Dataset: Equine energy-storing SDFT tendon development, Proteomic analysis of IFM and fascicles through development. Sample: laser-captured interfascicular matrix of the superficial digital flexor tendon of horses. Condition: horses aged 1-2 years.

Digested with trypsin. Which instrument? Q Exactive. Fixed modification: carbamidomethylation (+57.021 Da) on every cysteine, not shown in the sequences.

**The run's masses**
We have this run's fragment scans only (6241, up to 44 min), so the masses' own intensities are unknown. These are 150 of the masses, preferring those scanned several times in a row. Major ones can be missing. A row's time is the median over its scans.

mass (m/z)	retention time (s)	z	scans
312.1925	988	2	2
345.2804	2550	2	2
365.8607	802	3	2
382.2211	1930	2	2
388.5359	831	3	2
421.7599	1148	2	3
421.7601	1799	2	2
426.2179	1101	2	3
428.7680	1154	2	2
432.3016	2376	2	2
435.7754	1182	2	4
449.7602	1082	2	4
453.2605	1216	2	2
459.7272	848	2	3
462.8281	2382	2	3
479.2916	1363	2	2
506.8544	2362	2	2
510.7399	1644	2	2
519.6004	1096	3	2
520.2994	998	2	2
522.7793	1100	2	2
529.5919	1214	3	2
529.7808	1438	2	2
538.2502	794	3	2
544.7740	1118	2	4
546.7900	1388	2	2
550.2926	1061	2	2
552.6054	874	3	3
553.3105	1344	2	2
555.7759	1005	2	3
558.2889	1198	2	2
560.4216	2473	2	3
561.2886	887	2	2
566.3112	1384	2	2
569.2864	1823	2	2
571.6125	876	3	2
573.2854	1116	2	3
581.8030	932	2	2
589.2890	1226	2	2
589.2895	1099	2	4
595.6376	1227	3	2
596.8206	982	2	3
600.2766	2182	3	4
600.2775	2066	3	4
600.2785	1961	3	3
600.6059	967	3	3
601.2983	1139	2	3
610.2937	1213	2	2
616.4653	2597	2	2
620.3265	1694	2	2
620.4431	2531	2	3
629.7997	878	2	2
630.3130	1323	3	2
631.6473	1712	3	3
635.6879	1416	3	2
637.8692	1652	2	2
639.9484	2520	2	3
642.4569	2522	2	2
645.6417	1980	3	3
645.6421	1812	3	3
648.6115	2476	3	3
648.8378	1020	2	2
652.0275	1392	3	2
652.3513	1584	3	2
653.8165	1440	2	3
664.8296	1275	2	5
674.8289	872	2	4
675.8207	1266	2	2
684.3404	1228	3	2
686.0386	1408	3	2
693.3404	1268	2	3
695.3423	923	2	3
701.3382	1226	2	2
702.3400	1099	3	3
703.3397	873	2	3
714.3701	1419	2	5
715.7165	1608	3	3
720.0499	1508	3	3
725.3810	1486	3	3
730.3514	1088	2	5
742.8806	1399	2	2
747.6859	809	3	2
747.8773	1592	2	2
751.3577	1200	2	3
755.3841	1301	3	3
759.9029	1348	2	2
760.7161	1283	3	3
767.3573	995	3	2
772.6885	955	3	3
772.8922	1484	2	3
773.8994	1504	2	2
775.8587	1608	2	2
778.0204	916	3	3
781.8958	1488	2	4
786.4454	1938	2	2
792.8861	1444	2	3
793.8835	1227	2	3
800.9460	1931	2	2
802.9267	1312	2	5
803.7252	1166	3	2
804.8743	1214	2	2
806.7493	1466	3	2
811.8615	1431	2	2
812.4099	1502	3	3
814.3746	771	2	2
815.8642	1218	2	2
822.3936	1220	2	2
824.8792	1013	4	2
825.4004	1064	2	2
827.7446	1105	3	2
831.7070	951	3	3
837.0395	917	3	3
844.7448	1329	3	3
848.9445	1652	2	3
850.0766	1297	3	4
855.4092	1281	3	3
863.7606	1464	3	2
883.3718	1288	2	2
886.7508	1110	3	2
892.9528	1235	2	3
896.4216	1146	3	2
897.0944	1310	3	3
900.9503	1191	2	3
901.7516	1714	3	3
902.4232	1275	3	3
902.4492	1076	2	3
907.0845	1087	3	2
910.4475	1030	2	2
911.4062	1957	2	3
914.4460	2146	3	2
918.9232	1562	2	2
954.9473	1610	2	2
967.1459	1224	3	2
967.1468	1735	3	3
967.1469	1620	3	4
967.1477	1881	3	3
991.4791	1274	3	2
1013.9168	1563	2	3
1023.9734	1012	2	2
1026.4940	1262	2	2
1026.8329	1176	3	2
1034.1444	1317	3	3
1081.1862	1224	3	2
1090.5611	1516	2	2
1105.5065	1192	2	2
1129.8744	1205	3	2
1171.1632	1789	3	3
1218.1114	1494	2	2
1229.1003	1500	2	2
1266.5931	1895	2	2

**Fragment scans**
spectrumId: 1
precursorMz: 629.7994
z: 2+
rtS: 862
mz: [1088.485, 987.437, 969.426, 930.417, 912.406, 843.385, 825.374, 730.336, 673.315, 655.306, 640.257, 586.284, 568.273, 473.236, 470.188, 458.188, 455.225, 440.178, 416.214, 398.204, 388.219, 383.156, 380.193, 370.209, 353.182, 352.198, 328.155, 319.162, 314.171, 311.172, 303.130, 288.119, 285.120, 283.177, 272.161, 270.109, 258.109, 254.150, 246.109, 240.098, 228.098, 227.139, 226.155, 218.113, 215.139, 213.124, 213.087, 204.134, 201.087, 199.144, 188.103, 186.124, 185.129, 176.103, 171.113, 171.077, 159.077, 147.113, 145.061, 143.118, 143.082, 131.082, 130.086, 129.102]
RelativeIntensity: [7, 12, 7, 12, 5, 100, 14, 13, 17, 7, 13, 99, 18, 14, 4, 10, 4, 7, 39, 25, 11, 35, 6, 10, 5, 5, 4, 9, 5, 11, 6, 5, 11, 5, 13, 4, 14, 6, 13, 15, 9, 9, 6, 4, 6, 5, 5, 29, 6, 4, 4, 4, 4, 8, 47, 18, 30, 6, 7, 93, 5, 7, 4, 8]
Candidate: GLTGSP(+15.99)GSP(+15.99)GPDGK [75%]
From: Collagen type I alpha 1 chain (COL1A1, A0A9L0RB71), if the peptide is right
Annotation:
  129.102 y1-H2O
  130.086 y1-NH3
  131.082 int TG-CO
  143.082 int P(+15.99)G-CO
  143.118 a2
  145.061 int GS
  147.113 y1
  159.077 int TG
  171.077 int P(+15.99)G
  171.113 b2
  186.124 y2-H2O
  201.087 int SP(+15.99)
  204.134 y2
  213.087 int PD
  215.139 int LT
  228.098 int TGS-H2O
  240.098 int GSP(+15.99)-H2O
  246.109 int TGS
  254.150 b3-H2O
  258.109 int GSP(+15.99)
  270.109 int GPD
  272.161 b3
  311.172 b4-H2O
  319.162 y3
  328.155 y7-H2O^2
  383.156 int P(+15.99)GPD
  388.219 a5
  398.204 b5-H2O
  416.214 b5
  440.178 int P(+15.99)GPDG
  455.225 y5-H2O
  473.236 y5
  568.273 b7-H2O
  586.284 b7
  655.306 b8-H2O
  673.315 b8
  730.336 y8
  825.374 b10-H2O
  843.385 b10
  912.406 y10-H2O
  930.417 y10
  969.426 y11-H2O
  987.437 y11
  1088.485 y12

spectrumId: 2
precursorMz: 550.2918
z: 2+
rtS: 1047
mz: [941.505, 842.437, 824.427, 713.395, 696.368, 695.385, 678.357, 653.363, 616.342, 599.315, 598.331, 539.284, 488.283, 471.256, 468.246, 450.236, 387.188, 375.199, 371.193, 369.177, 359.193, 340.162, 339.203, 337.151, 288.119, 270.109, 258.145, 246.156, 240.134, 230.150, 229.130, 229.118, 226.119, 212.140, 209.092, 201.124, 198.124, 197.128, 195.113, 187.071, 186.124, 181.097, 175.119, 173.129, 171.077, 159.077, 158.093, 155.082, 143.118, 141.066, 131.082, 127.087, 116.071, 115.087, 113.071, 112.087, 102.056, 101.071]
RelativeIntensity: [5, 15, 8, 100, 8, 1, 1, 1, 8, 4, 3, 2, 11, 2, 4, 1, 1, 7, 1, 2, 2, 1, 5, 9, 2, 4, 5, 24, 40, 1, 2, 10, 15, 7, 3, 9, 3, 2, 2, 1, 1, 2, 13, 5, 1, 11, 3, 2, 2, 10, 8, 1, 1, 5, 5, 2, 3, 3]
Candidate: GTVEPQLEAR [99%]
From: Filamin A (FLNA, F7BH02)
Annotation:
  101.071 imm. Q
  102.056 imm. E
  112.087 imm. R-NH3
  131.082 a2
  141.066 b2-H2O
  158.093 y1-NH3
  159.077 b2
  173.129 int TV-CO
  175.119 y1
  198.124 int PQ-CO
  201.124 int TV
  226.119 int PQ
  229.118 int VE
  229.130 y2-NH3
  230.150 a3
  240.134 b3-H2O
  246.156 y2
  258.145 b3
  339.203 int PQL
  359.193 a4
  369.177 b4-H2O
  371.193 int QLE
  375.199 y3
  387.188 b4
  468.246 int EPQL
  471.256 y8^2
  488.283 y4
  539.284 int PQLEA
  598.331 y5-H2O
  599.315 y5-NH3
  616.342 y5
  695.385 y6-H2O
  696.368 y6-NH3
  713.395 y6
  824.427 y7-H2O
  842.437 y7
  941.505 y8

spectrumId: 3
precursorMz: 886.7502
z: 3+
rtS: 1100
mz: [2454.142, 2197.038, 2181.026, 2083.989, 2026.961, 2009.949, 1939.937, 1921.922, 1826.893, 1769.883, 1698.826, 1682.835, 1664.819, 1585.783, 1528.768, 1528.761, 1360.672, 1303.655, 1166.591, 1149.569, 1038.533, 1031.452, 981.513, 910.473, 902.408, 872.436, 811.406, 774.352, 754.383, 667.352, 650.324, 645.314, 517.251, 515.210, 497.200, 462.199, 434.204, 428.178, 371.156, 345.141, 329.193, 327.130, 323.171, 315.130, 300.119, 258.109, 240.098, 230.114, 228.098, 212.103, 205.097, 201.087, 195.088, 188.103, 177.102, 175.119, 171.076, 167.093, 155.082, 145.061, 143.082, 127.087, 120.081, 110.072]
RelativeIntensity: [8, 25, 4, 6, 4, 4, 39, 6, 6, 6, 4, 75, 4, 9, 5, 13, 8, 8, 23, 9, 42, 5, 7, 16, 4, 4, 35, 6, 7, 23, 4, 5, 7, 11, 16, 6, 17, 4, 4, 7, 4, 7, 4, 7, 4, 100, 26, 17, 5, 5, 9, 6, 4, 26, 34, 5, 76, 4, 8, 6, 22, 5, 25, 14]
Candidate: GFP(+15.99)GSP(+15.99)GSP(+15.99)GSPGPAGHQGAVGSP(+15.99)GPAGPR [60%]
From: Collagen type III alpha 1 chain (COL3A1, A0A9L0T3T3), if the peptide is right
Annotation:
  110.072 imm. H
  120.081 imm. F
  127.087 int PG-CO
  143.082 int P(+15.99)G-CO
  145.061 int GS
  155.082 int PG
  167.093 int GH-CO
  171.076 int P(+15.99)G
  175.119 y1
  177.102 a2
  195.088 int GH
  201.087 int SP(+15.99)
  205.097 b2
  240.098 int P(+15.99)GS-H2O
  258.109 int P(+15.99)GS
  315.130 int GSP(+15.99)G
  323.171 int PGPA
  329.193 y3
  345.141 int SP(+15.99)GS
  371.156 int P(+15.99)GSP(+15.99)
  428.178 int P(+15.99)GSP(+15.99)G
  434.204 a5
  462.199 b5
  515.210 int P(+15.99)GSP(+15.99)GS
  517.251 int PGPAGH
  650.324 y7-NH3
  667.352 y7
  754.383 y8
  811.406 y9
  910.473 y10
  981.513 y11
  1038.533 y12
  1149.569 y13-NH3
  1166.591 y13
  1303.655 y14
  1360.672 y15
  1528.761 y17
  1585.783 y18
  1664.819 y19-H2O
  1682.835 y19
  1769.883 y20
  1826.893 y21
  1921.922 y22-H2O
  1939.937 y22
  2009.949 y23-NH3
  2026.961 y23
  2083.989 y24
  2197.038 y25
  2454.142 y28

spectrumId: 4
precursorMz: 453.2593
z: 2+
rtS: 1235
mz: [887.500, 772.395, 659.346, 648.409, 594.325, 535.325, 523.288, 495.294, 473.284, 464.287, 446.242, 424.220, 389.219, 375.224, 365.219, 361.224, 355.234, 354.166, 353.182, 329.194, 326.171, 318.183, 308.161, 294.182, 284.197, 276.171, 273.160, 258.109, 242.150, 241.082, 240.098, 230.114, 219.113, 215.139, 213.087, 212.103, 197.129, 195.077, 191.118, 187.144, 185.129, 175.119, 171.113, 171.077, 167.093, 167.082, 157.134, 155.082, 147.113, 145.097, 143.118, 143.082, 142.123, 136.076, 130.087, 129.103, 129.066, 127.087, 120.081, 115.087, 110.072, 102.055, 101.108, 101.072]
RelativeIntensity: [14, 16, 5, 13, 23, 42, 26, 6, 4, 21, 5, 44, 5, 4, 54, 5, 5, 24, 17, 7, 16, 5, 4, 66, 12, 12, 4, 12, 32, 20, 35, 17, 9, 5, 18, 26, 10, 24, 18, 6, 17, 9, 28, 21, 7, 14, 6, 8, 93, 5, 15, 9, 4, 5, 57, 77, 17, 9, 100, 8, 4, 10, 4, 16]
Candidate: QEIAVAFK [99%]
From: Annexin (ANXA5, A0A3Q2I5B6)
Annotation:
  101.072 a1
  101.108 imm. K
  102.055 imm. E
  120.081 imm. F
  129.103 y1-H2O
  130.087 y1-NH3
  143.118 int AV-CO
  147.113 y1
  157.134 int IA-CO
  171.113 int AV
  185.129 int IA
  191.118 int AF-CO
  219.113 int AF
  230.114 a2
  240.098 b2-H2O
  241.082 b2-NH3
  242.150 int AVA
  258.109 b2
  276.171 y2-H2O
  284.197 int IAV
  294.182 y2
  318.183 int VAF
  353.182 b3-H2O
  354.166 b3-NH3
  355.234 int IAVA
  365.219 y3
  389.219 int AVAF
  424.220 b4-H2O
  464.287 y4
  523.288 b5-H2O
  535.325 y5
  594.325 b6-H2O
  648.409 y6

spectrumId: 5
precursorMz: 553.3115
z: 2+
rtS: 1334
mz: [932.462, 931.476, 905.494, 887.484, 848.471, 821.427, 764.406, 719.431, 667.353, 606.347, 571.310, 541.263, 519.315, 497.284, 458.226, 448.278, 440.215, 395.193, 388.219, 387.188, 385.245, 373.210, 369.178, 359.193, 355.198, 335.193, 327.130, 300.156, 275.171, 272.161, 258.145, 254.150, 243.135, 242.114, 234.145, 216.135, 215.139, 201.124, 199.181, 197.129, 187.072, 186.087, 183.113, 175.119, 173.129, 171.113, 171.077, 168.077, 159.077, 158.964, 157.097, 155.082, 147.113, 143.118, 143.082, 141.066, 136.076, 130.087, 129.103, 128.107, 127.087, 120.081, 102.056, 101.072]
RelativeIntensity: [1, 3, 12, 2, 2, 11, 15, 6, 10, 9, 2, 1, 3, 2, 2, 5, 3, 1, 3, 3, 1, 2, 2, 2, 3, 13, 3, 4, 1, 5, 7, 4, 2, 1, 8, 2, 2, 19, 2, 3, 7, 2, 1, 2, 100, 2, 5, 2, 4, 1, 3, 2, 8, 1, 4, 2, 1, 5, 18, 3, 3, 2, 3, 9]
Candidate: SLGEISALTSK [99%]
From: Vinculin (VCL, A0A9L0RX02)
Annotation:
  102.056 imm. E
  129.103 y1-H2O
  130.087 y1-NH3
  141.066 int SA-H2O
  143.118 int LG-CO
  147.113 y1
  159.077 int SA
  171.113 int LG
  173.129 a2
  183.113 b2-H2O
  187.072 int GE
  197.129 int LT-H2O
  201.124 b2
  215.139 int LT
  216.135 y2-H2O
  234.145 y2
  243.135 int EI
  254.150 int ISA-H2O
  258.145 b3
  272.161 int ISA
  300.156 int LGE
  335.193 y3
  359.193 a4
  369.178 b4-H2O
  373.210 int SALT
  385.245 int ISAL
  387.188 b4
  448.278 y4
  519.315 y5
  606.347 y6
  719.431 y7
  848.471 y8
  887.484 y9-H2O
  905.494 y9

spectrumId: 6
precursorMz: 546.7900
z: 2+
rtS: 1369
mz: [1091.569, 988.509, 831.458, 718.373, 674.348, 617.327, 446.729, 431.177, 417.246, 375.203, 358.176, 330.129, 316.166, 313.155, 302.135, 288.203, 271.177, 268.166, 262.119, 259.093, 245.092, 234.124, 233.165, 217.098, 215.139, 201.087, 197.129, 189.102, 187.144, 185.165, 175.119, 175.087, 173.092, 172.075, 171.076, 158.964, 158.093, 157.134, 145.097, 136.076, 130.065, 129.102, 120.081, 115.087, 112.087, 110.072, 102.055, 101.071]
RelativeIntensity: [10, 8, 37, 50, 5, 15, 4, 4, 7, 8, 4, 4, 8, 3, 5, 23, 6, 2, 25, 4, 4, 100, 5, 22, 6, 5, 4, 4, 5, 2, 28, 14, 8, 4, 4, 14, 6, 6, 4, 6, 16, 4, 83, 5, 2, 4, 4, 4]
Candidate: NFITAEELR [99%]
From: F-actin cross-linking protein (ACTN4, A0A3Q2I5S8)
Annotation:
  102.055 imm. E
  112.087 imm. R-NH3
  120.081 imm. F
  145.097 int TA-CO
  158.093 y1-NH3
  173.092 int TA
  175.119 y1
  187.144 int IT-CO
  197.129 int IT-H2O
  201.087 int AE
  215.139 int IT
  234.124 a2
  245.092 b2-NH3
  259.093 int EE
  262.119 b2
  271.177 y2-NH3
  288.203 y2
  302.135 int TAE
  330.129 int AEE
  358.176 b3-NH3
  375.203 b3
  417.246 y3
  431.177 int TAEE
  617.327 y5
  718.373 y6
  831.458 y7

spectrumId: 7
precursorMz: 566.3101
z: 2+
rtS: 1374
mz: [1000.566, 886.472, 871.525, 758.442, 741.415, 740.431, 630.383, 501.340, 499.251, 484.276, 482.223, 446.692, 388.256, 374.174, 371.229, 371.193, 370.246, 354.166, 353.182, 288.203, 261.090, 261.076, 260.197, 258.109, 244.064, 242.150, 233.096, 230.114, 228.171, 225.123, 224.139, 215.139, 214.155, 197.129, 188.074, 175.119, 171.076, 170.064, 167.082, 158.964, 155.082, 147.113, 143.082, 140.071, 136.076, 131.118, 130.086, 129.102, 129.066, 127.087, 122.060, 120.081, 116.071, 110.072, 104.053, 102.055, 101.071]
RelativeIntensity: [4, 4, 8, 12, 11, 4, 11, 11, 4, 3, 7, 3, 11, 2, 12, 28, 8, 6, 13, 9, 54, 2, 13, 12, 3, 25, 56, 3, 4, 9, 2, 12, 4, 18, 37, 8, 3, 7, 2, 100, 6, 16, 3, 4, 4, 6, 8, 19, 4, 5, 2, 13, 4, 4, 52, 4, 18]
Candidate: MELQEIQLK [50%] / MEIQEIQLK [50%]
From: Tropomyosin 1 (TPM1, A0A3Q2GX84)
Annotation (top candidate):
  101.071 imm. Q
  102.055 imm. E
  104.053 imm. M
  129.102 y1-H2O
  130.086 y1-NH3
  147.113 y1
  233.096 a2
  260.197 y2
  261.090 b2
  353.182 int ELQ-H2O
  370.246 y3-H2O
  371.193 int ELQ
  371.229 y3-NH3
  374.174 b3
  388.256 y3
  484.276 int LQEI
  499.251 int QEIQ
  501.340 y4
  630.383 y5
  740.431 y6-H2O
  741.415 y6-NH3
  758.442 y6
  871.525 y7
  1000.566 y8

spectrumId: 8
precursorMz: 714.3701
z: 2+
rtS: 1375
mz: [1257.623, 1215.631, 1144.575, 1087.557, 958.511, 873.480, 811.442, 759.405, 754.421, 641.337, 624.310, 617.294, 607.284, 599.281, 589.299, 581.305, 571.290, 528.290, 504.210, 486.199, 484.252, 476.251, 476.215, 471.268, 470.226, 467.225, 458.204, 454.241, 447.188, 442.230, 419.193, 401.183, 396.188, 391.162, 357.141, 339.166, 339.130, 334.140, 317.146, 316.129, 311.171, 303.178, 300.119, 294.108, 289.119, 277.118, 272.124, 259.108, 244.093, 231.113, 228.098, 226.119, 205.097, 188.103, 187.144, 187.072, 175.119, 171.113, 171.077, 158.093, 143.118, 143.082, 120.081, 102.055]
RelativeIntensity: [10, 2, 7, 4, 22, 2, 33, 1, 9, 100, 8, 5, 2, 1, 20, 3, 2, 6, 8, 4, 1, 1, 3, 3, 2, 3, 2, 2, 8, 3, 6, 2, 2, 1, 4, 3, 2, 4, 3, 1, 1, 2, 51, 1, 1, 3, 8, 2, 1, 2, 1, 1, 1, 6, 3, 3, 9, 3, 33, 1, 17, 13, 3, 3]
Candidate: GLP(+15.99)GEFGLP(+15.99)GPAGAR [90%]
From: Collagen type I alpha 2 chain (COL1A2, F6RTI8)
Annotation:
  102.055 imm. E
  120.081 imm. F
  143.082 int P(+15.99)G-CO
  143.118 a2
  158.093 y1-NH3
  171.077 int P(+15.99)G
  171.113 b2
  175.119 y1
  187.072 int GE
  205.097 int FG
  226.119 int GPA
  259.108 int EF-H2O
  277.118 int EF
  300.119 int P(+15.99)GE
  303.178 y3
  316.129 int GEF-H2O
  334.140 int GEF
  339.166 int P(+15.99)GPA
  391.162 int GEFG
  396.188 int P(+15.99)GPAG
  442.230 a5
  447.188 int P(+15.99)GEF
  454.241 y5-NH3
  467.225 int P(+15.99)GPAGA
  470.226 b5
  471.268 y5
  504.210 int P(+15.99)GEFG
  528.290 y6
  589.299 a6
  599.281 b6-H2O
  617.294 b6
  624.310 y7-NH3
  641.337 y7
  754.421 y8
  811.442 y9
  958.511 y10
  1087.557 y11
  1144.575 y12
  1257.623 y13

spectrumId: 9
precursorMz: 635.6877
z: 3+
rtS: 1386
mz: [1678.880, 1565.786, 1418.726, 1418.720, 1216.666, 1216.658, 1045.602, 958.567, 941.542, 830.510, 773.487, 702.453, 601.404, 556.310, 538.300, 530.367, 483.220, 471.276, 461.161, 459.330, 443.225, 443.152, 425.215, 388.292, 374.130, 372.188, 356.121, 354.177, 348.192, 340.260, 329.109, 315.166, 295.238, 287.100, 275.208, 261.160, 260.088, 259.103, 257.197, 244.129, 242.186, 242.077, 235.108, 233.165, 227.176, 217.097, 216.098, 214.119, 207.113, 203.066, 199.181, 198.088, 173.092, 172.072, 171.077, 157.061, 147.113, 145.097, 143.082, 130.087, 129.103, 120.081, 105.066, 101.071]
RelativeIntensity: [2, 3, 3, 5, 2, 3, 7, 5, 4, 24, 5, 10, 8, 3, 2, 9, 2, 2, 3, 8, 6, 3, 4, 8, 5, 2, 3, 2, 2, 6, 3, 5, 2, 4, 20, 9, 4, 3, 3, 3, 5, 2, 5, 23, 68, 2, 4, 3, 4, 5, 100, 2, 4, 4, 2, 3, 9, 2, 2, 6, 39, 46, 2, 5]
Candidate: LLLFSDGNSQGATAAAIKK [99%]
From: Collagen alpha-1(VI) chain (COL6A1, A0A3Q2KM06)
Annotation:
  101.071 imm. Q
  120.081 imm. F
  129.103 y1-H2O
  130.087 y1-NH3
  143.082 int AA
  145.097 int AT-CO
  147.113 y1
  172.072 int GN
  173.092 int AT
  198.088 int SQ-H2O
  199.181 a2
  203.066 int SD
  207.113 int FS-CO
  214.119 int AAA
  216.098 int SQ
  217.097 int FS-H2O
  227.176 b2
  233.165 int LF-CO
  235.108 int FS
  242.077 int SDG-H2O
  242.186 int IK
  244.129 int ATA
  257.197 y2-H2O
  259.103 int GNS
  260.088 int SDG
  261.160 int LF
  275.208 y2
  287.100 int DGN
  315.166 int ATAA
  340.260 b3
  348.192 int LFS
  374.130 int SDGN
  388.292 y3
  459.330 y4
  471.276 y10-NH3^2
  530.367 y5
  601.404 y6
  702.453 y7
  773.487 y8
  830.510 y9
  941.542 y10-NH3
  958.567 y10
  1045.602 y11
  1216.666 y13
  1418.726 y15
  1565.786 y16
  1678.880 y17

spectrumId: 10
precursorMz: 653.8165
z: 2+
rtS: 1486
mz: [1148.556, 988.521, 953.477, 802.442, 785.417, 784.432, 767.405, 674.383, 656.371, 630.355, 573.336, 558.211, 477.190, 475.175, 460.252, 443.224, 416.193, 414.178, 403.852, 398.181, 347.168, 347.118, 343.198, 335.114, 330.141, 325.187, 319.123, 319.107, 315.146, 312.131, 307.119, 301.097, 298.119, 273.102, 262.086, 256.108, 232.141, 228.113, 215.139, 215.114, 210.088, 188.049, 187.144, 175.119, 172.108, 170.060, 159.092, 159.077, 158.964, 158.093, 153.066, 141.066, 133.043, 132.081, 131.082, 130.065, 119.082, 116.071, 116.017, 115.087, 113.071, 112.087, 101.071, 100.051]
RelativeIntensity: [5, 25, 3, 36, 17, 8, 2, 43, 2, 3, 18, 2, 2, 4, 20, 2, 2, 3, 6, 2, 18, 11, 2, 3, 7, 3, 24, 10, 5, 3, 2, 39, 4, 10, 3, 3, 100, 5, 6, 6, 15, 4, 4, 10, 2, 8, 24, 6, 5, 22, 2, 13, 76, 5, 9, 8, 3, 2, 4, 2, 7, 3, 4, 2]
Candidate: GTCWQTIIDGR [99%]
From: Fibrillin-1 (FBN1, F7CKI7)
Annotation:
  101.071 imm. Q
  112.087 imm. R-NH3
  131.082 a2
  133.043 imm. C(cam)
  141.066 b2-H2O
  158.093 y1-NH3
  159.077 b2
  159.092 imm. W
  175.119 y1
  187.144 int TI-CO
  215.114 y2-NH3
  215.139 int TI
  232.141 y2
  262.086 int TC
  301.097 b3-H2O
  315.146 int WQ
  319.107 b3
  319.123 int CW-CO
  325.187 int QTI-H2O
  330.141 y3-NH3
  343.198 int QTI
  347.118 int CW
  347.168 y3
  398.181 int WQT-H2O
  416.193 int WQT
  443.224 y4-NH3
  460.252 y4
  475.175 int CWQ
  573.336 y5
  656.371 y6-H2O
  674.383 y6
  784.432 y7-H2O
  785.417 y7-NH3
  802.442 y7
  988.521 y8
  1148.556 y9

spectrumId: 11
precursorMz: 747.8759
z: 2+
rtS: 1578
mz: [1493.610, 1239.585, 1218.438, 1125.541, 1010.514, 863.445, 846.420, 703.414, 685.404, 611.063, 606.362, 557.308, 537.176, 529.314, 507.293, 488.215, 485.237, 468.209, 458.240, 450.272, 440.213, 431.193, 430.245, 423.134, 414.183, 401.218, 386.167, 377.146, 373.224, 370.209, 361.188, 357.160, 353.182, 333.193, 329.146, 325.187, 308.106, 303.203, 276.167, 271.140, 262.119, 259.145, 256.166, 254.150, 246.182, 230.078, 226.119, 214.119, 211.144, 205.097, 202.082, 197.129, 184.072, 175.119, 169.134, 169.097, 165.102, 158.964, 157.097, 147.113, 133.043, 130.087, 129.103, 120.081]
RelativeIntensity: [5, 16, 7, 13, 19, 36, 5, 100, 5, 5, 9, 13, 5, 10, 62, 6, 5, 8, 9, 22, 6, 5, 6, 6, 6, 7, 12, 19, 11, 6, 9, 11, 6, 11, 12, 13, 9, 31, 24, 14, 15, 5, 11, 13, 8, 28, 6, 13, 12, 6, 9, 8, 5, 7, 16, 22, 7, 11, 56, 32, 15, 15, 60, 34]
Candidate: VGVNDFCPVGFGVK [99%]
From: Biglycan (BGN, O46403)
Annotation:
  120.081 imm. F
  129.103 a2
  130.087 y1-NH3
  133.043 imm. C(cam)
  147.113 y1
  157.097 b2
  169.134 int PV-CO
  197.129 int PV
  202.082 int ND-CO
  205.097 int GF
  214.119 int VN
  230.078 int ND
  246.182 y2
  254.150 int PVG
  256.166 b3
  262.119 int GFG
  271.140 int GVN
  303.203 y3
  308.106 int FC
  329.146 int VND
  353.182 b4-NH3
  357.160 int CPV
  361.188 int VGFG
  370.209 b4
  377.146 int NDF
  386.167 int GVND
  401.218 int PVGF
  414.183 int CPVG
  423.134 int DFC
  450.272 y4
  458.240 int PVGFG
  468.209 b5-NH3
  485.237 b5
  507.293 y5
  537.176 int NDFC
  557.308 int PVGFGV
  606.362 y6
  703.414 y7
  846.420 y8-NH3
  863.445 y8
  1010.514 y9
  1125.541 y10
  1239.585 y11

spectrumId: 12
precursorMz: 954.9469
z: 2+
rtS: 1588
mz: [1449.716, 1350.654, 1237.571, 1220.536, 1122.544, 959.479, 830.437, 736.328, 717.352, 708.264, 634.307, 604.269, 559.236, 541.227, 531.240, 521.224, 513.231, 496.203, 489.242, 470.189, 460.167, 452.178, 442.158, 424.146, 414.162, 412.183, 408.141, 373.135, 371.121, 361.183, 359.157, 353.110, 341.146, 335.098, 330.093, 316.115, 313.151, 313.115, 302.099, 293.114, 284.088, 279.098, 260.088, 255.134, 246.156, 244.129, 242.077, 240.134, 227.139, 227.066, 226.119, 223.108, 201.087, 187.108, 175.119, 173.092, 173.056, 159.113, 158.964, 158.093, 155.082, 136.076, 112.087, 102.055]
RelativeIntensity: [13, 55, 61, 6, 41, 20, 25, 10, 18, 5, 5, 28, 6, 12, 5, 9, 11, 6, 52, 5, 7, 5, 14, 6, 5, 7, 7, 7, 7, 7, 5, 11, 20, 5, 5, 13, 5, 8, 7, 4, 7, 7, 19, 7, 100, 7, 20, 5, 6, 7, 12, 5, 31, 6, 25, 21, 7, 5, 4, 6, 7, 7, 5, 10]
Candidate: AEDGSVIDYELIDQDAR [99%]
From: Annexin (ANXA2, A0A9L0RJG1)
Annotation:
  102.055 imm. E
  112.087 imm. R-NH3
  136.076 imm. Y
  158.093 y1-NH3
  159.113 int SV-CO
  173.056 int DG
  173.092 a2
  175.119 y1
  187.108 int SV
  201.087 b2
  226.119 int GSV-H2O
  242.077 int DGS-H2O
  244.129 int GSV
  246.156 y2
  260.088 int DGS
  279.098 int DY
  284.088 int EDG-H2O
  293.114 int YE
  302.099 int EDG
  316.115 b3
  359.157 int DGSV
  361.183 y3
  373.135 b4
  408.141 int DYE
  442.158 b5-H2O
  460.167 b5
  489.242 y4
  521.224 int IDYE
  531.240 a6
  541.227 b6-H2O
  559.236 b6
  604.269 y5
  717.352 y6
  830.437 y7
  959.479 y8
  1122.544 y9
  1220.536 y10-NH3
  1237.571 y10
  1350.654 y11
  1449.716 y12

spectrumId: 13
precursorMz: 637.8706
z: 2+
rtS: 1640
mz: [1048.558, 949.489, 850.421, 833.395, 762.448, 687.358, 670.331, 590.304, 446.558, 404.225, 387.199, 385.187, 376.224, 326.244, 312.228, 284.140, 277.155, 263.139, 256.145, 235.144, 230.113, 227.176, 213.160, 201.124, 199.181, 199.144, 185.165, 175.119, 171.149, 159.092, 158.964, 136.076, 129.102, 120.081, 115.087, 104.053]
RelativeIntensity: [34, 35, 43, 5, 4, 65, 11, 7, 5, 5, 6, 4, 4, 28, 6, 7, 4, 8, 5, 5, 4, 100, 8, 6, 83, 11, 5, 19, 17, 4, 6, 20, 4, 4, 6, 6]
Candidate: LLVVYPWTQR [99%]
From: Hemoglobin subunit beta (HBB, P02062) (or a close relative)
Annotation:
  136.076 imm. Y
  159.092 imm. W
  171.149 int VV-CO
  175.119 y1
  185.165 int LV-CO
  199.144 int VV
  199.181 a2
  213.160 int LV
  227.176 b2
  230.113 int TQ
  235.144 int VY-CO
  256.145 int PW-CO
  263.139 int VY
  284.140 int PW
  312.228 int LVV
  326.244 b3
  385.187 int PWT
  387.199 y3-NH3
  404.225 y3
  590.304 y4
  670.331 y5-NH3
  687.358 y5
  833.395 y6-NH3
  850.421 y6
  949.489 y7
  1048.558 y8

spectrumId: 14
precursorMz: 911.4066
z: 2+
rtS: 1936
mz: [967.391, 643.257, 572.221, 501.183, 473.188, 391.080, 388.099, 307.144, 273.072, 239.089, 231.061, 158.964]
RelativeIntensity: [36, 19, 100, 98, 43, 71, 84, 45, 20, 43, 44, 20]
Candidate: (+42.01)-DDDIAALVVDNGSGMCK [90%]
From: Actin, cytoplasmic 1 (ACTB, P60708)
Annotation:
  231.061 int DD
  273.072 b2
  307.144 y2
  388.099 b3
  473.188 a4
  501.183 b4
  572.221 b5
  643.257 b6
  967.391 y9

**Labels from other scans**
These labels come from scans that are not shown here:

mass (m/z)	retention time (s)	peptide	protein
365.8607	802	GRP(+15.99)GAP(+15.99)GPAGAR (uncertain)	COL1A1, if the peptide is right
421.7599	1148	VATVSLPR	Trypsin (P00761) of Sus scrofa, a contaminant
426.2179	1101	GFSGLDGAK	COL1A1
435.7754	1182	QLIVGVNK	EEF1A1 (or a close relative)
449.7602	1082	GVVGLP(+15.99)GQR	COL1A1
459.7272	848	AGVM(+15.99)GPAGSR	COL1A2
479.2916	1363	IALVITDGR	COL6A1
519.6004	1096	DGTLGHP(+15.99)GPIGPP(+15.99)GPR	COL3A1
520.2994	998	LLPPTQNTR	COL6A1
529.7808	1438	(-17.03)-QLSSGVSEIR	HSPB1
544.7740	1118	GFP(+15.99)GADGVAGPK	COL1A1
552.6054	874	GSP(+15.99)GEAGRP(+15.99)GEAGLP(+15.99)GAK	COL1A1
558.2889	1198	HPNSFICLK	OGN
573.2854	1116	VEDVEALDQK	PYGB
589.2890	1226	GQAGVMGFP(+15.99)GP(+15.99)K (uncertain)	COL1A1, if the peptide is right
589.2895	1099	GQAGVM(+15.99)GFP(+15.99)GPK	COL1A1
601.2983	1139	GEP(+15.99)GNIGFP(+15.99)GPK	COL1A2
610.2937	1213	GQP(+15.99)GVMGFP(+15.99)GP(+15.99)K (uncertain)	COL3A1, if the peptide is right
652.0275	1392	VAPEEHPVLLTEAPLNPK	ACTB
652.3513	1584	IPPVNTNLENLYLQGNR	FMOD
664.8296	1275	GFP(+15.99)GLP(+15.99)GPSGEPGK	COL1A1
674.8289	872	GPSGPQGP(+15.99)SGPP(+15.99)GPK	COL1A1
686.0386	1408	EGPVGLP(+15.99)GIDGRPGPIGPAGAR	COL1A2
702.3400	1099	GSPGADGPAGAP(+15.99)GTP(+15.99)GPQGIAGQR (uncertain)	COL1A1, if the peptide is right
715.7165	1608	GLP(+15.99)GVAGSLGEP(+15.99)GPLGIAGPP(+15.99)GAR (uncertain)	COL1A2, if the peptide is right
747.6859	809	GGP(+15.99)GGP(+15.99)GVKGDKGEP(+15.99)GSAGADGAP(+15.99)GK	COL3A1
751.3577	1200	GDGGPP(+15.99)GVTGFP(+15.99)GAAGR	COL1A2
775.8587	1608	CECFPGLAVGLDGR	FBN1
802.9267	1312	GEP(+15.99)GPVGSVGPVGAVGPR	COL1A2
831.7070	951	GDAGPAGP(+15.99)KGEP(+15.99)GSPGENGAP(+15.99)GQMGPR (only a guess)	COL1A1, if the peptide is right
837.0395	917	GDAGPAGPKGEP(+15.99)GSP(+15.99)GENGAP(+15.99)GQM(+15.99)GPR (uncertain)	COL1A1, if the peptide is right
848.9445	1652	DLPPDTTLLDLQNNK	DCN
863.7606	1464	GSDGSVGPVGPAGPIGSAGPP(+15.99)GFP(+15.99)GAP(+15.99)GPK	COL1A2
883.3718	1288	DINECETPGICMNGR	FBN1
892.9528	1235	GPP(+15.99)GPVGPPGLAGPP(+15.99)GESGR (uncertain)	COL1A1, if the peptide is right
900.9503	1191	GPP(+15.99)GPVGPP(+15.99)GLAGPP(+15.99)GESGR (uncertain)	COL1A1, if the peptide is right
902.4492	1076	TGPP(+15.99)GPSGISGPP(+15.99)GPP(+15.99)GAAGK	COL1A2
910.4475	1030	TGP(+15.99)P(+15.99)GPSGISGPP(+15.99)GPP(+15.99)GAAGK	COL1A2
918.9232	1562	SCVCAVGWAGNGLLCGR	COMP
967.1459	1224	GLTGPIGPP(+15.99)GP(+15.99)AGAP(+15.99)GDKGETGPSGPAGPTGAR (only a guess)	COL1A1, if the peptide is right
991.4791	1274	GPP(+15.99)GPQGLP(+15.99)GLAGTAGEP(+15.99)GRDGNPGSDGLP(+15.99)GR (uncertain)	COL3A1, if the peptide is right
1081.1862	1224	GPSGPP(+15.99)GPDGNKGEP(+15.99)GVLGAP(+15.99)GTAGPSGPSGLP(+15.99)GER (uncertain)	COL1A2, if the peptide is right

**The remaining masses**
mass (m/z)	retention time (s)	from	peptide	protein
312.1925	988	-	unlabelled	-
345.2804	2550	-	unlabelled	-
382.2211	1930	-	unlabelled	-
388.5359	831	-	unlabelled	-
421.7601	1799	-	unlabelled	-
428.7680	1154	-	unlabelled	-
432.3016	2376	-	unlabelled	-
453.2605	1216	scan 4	QEIAVAFK	ANXA5
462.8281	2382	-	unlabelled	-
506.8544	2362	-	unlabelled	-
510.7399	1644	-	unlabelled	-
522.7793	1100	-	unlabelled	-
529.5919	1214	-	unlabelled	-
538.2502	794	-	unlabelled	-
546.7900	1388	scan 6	NFITAEELR	ACTN4
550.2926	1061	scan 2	GTVEPQLEAR	FLNA
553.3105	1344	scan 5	SLGEISALTSK	VCL
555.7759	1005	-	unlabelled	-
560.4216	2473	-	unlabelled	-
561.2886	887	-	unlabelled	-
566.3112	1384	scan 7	MELQEIQLK (I or L uncertain)	TPM1
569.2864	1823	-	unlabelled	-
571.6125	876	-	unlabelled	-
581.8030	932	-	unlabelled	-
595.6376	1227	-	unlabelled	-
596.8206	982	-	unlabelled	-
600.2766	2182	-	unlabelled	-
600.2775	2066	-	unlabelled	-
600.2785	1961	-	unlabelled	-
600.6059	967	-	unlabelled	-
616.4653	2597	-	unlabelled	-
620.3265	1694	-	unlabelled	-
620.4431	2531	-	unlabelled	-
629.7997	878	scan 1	GLTGSP(+15.99)GSP(+15.99)GPDGK (uncertain)	COL1A1, if the peptide is right
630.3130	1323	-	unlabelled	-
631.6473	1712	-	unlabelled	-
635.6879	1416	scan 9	LLLFSDGNSQGATAAAIKK	COL6A1
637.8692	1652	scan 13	LLVVYPWTQR	HBB (or a close relative)
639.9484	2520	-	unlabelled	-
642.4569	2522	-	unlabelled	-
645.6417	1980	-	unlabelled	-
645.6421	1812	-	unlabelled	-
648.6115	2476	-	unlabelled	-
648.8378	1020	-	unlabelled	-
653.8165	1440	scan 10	GTCWQTIIDGR	FBN1
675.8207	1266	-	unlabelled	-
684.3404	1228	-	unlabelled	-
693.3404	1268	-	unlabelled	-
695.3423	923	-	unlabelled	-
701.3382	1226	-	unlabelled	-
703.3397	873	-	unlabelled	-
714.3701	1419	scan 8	GLP(+15.99)GEFGLP(+15.99)GPAGAR	COL1A2
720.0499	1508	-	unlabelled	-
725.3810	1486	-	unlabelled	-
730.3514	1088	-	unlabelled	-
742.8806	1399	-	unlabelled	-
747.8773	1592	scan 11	VGVNDFCPVGFGVK	BGN
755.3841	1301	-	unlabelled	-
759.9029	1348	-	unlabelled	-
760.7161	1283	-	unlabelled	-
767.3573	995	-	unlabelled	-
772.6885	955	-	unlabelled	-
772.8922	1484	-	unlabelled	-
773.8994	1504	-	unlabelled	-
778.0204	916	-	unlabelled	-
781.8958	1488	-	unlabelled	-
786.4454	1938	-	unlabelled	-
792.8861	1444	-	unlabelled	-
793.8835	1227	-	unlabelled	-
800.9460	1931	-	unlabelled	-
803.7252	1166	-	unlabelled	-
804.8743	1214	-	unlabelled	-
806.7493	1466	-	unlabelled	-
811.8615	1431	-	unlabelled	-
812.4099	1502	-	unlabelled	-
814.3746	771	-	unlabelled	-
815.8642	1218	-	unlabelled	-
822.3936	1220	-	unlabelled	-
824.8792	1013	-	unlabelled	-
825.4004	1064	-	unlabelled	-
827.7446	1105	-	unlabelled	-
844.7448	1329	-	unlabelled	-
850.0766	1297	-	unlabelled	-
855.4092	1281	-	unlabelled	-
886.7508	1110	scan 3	GFP(+15.99)GSP(+15.99)GSP(+15.99)GSPGPAGHQGAVGSP(+15.99)GPAGPR (uncertain)	COL3A1, if the peptide is right
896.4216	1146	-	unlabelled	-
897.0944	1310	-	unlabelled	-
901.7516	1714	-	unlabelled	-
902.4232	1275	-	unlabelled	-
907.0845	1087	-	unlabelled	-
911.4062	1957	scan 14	(+42.01)-DDDIAALVVDNGSGMCK	ACTB
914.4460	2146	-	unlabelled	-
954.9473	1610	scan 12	AEDGSVIDYELIDQDAR	ANXA2
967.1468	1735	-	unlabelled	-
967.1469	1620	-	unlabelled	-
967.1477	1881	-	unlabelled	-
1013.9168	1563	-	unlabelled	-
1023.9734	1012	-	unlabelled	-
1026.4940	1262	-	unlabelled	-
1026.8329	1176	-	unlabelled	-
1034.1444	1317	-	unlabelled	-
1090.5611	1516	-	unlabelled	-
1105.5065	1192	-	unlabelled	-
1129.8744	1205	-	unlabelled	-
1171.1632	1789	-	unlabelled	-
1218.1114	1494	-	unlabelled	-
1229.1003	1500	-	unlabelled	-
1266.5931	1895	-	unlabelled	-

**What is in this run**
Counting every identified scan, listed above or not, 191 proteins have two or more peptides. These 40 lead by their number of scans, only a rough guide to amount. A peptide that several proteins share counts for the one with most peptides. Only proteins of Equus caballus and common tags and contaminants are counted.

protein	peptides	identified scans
Collagen type I alpha 1 chain (COL1A1, A0A9L0RB71)	50	196
Collagen type I alpha 2 chain (COL1A2, F6RTI8)	51	122
Collagen alpha-3(VI) chain (COL6A3, A0A5F5PTP6)	87	116
Collagen type III alpha 1 chain (COL3A1, A0A9L0T3T3)	47	104
AHNAK nucleoprotein (AHNAK, A0A3Q2HJF2)	65	69
Fibrillin-1 (FBN1, F7CKI7)	55	62
Vimentin (VIM, F7B5C4)	41	62
Myosin-9 (MYH9, F6X485)	50	60
Actin, cytoplasmic 1 (ACTB, P60708)	26	56
Filamin A (FLNA, F7BH02)	50	55
Prelamin-A/C (LMNA, A0A9L0R6R8)	34	39
Plectin (PLEC, A0A9L0RSR0)	35	36
Basement membrane-specific heparan sulfate proteoglycan core protein (HSPG2, F7C0I7)	33	35
Collagen alpha-2(VI) chain (COL6A2, A0A9L0T114)	28	35
Collagen alpha-1(XIV) chain (COL14A1, A0A9L0RD15)	27	32
Keratin, type II cytoskeletal 1 (KRT1, P04264, Homo sapiens), a common contaminant	26	31
Collagen alpha-1(VI) chain (COL6A1, A0A3Q2KM06)	19	29
Keratin, type I cytoskeletal 9 (KRT9, P35527, Homo sapiens), a common contaminant	18	28
Annexin (ANXA2, A0A9L0RJG1)	20	27
Keratin, type I cytoskeletal 10 (KRT10, P13645, Homo sapiens), a common contaminant	19	24
Decorin (DCN, O46542)	14	23
F-actin cross-linking protein (ACTN4, A0A3Q2I5S8)	18	20
Cartilage oligomeric matrix protein (COMP, F6U3D3)	15	19
Albumin (ALB, P35747)	17	18
Fibronectin (FN1, Q28377)	15	15
Myosin-11 (MYH11, A0A9L0S090)	15	15
Tropomyosin alpha-4 chain (TPM4, P02561)	14	15
Histone H2B (H2AC8, A0A9L0R2L2)	9	15
Keratin, type II cytoskeletal 2 epidermal (KRT2, P35908, Homo sapiens), a common contaminant	14	14
Laminin subunit gamma-1 (LAMC1, F7CV04)	12	14
Laminin subunit beta 2 (LAMB2, F7BK38)	13	13
Tubulin beta chain (TUBB, A0A3Q2HLJ4)	11	13
Uncharacterized protein (F7ANC9)	9	13
Vinculin (VCL, A0A9L0RX02)	12	12
Pyruvate kinase (PKM, A0A3Q2I196)	12	12
Cartilage intermediate layer protein 2 (CILP2, F7CCP9)	11	12
Heat shock protein family A (Hsp70) member 1B (HSPA1B, A0A9L0T578)	11	12
Caveolae associated protein 1 (CAVIN1, F7CS30)	9	12
Purine nucleoside phosphorylase (LOC100072592, F7AZD1)	8	12
Histone H4 (A0A9L0RSJ9)	7	12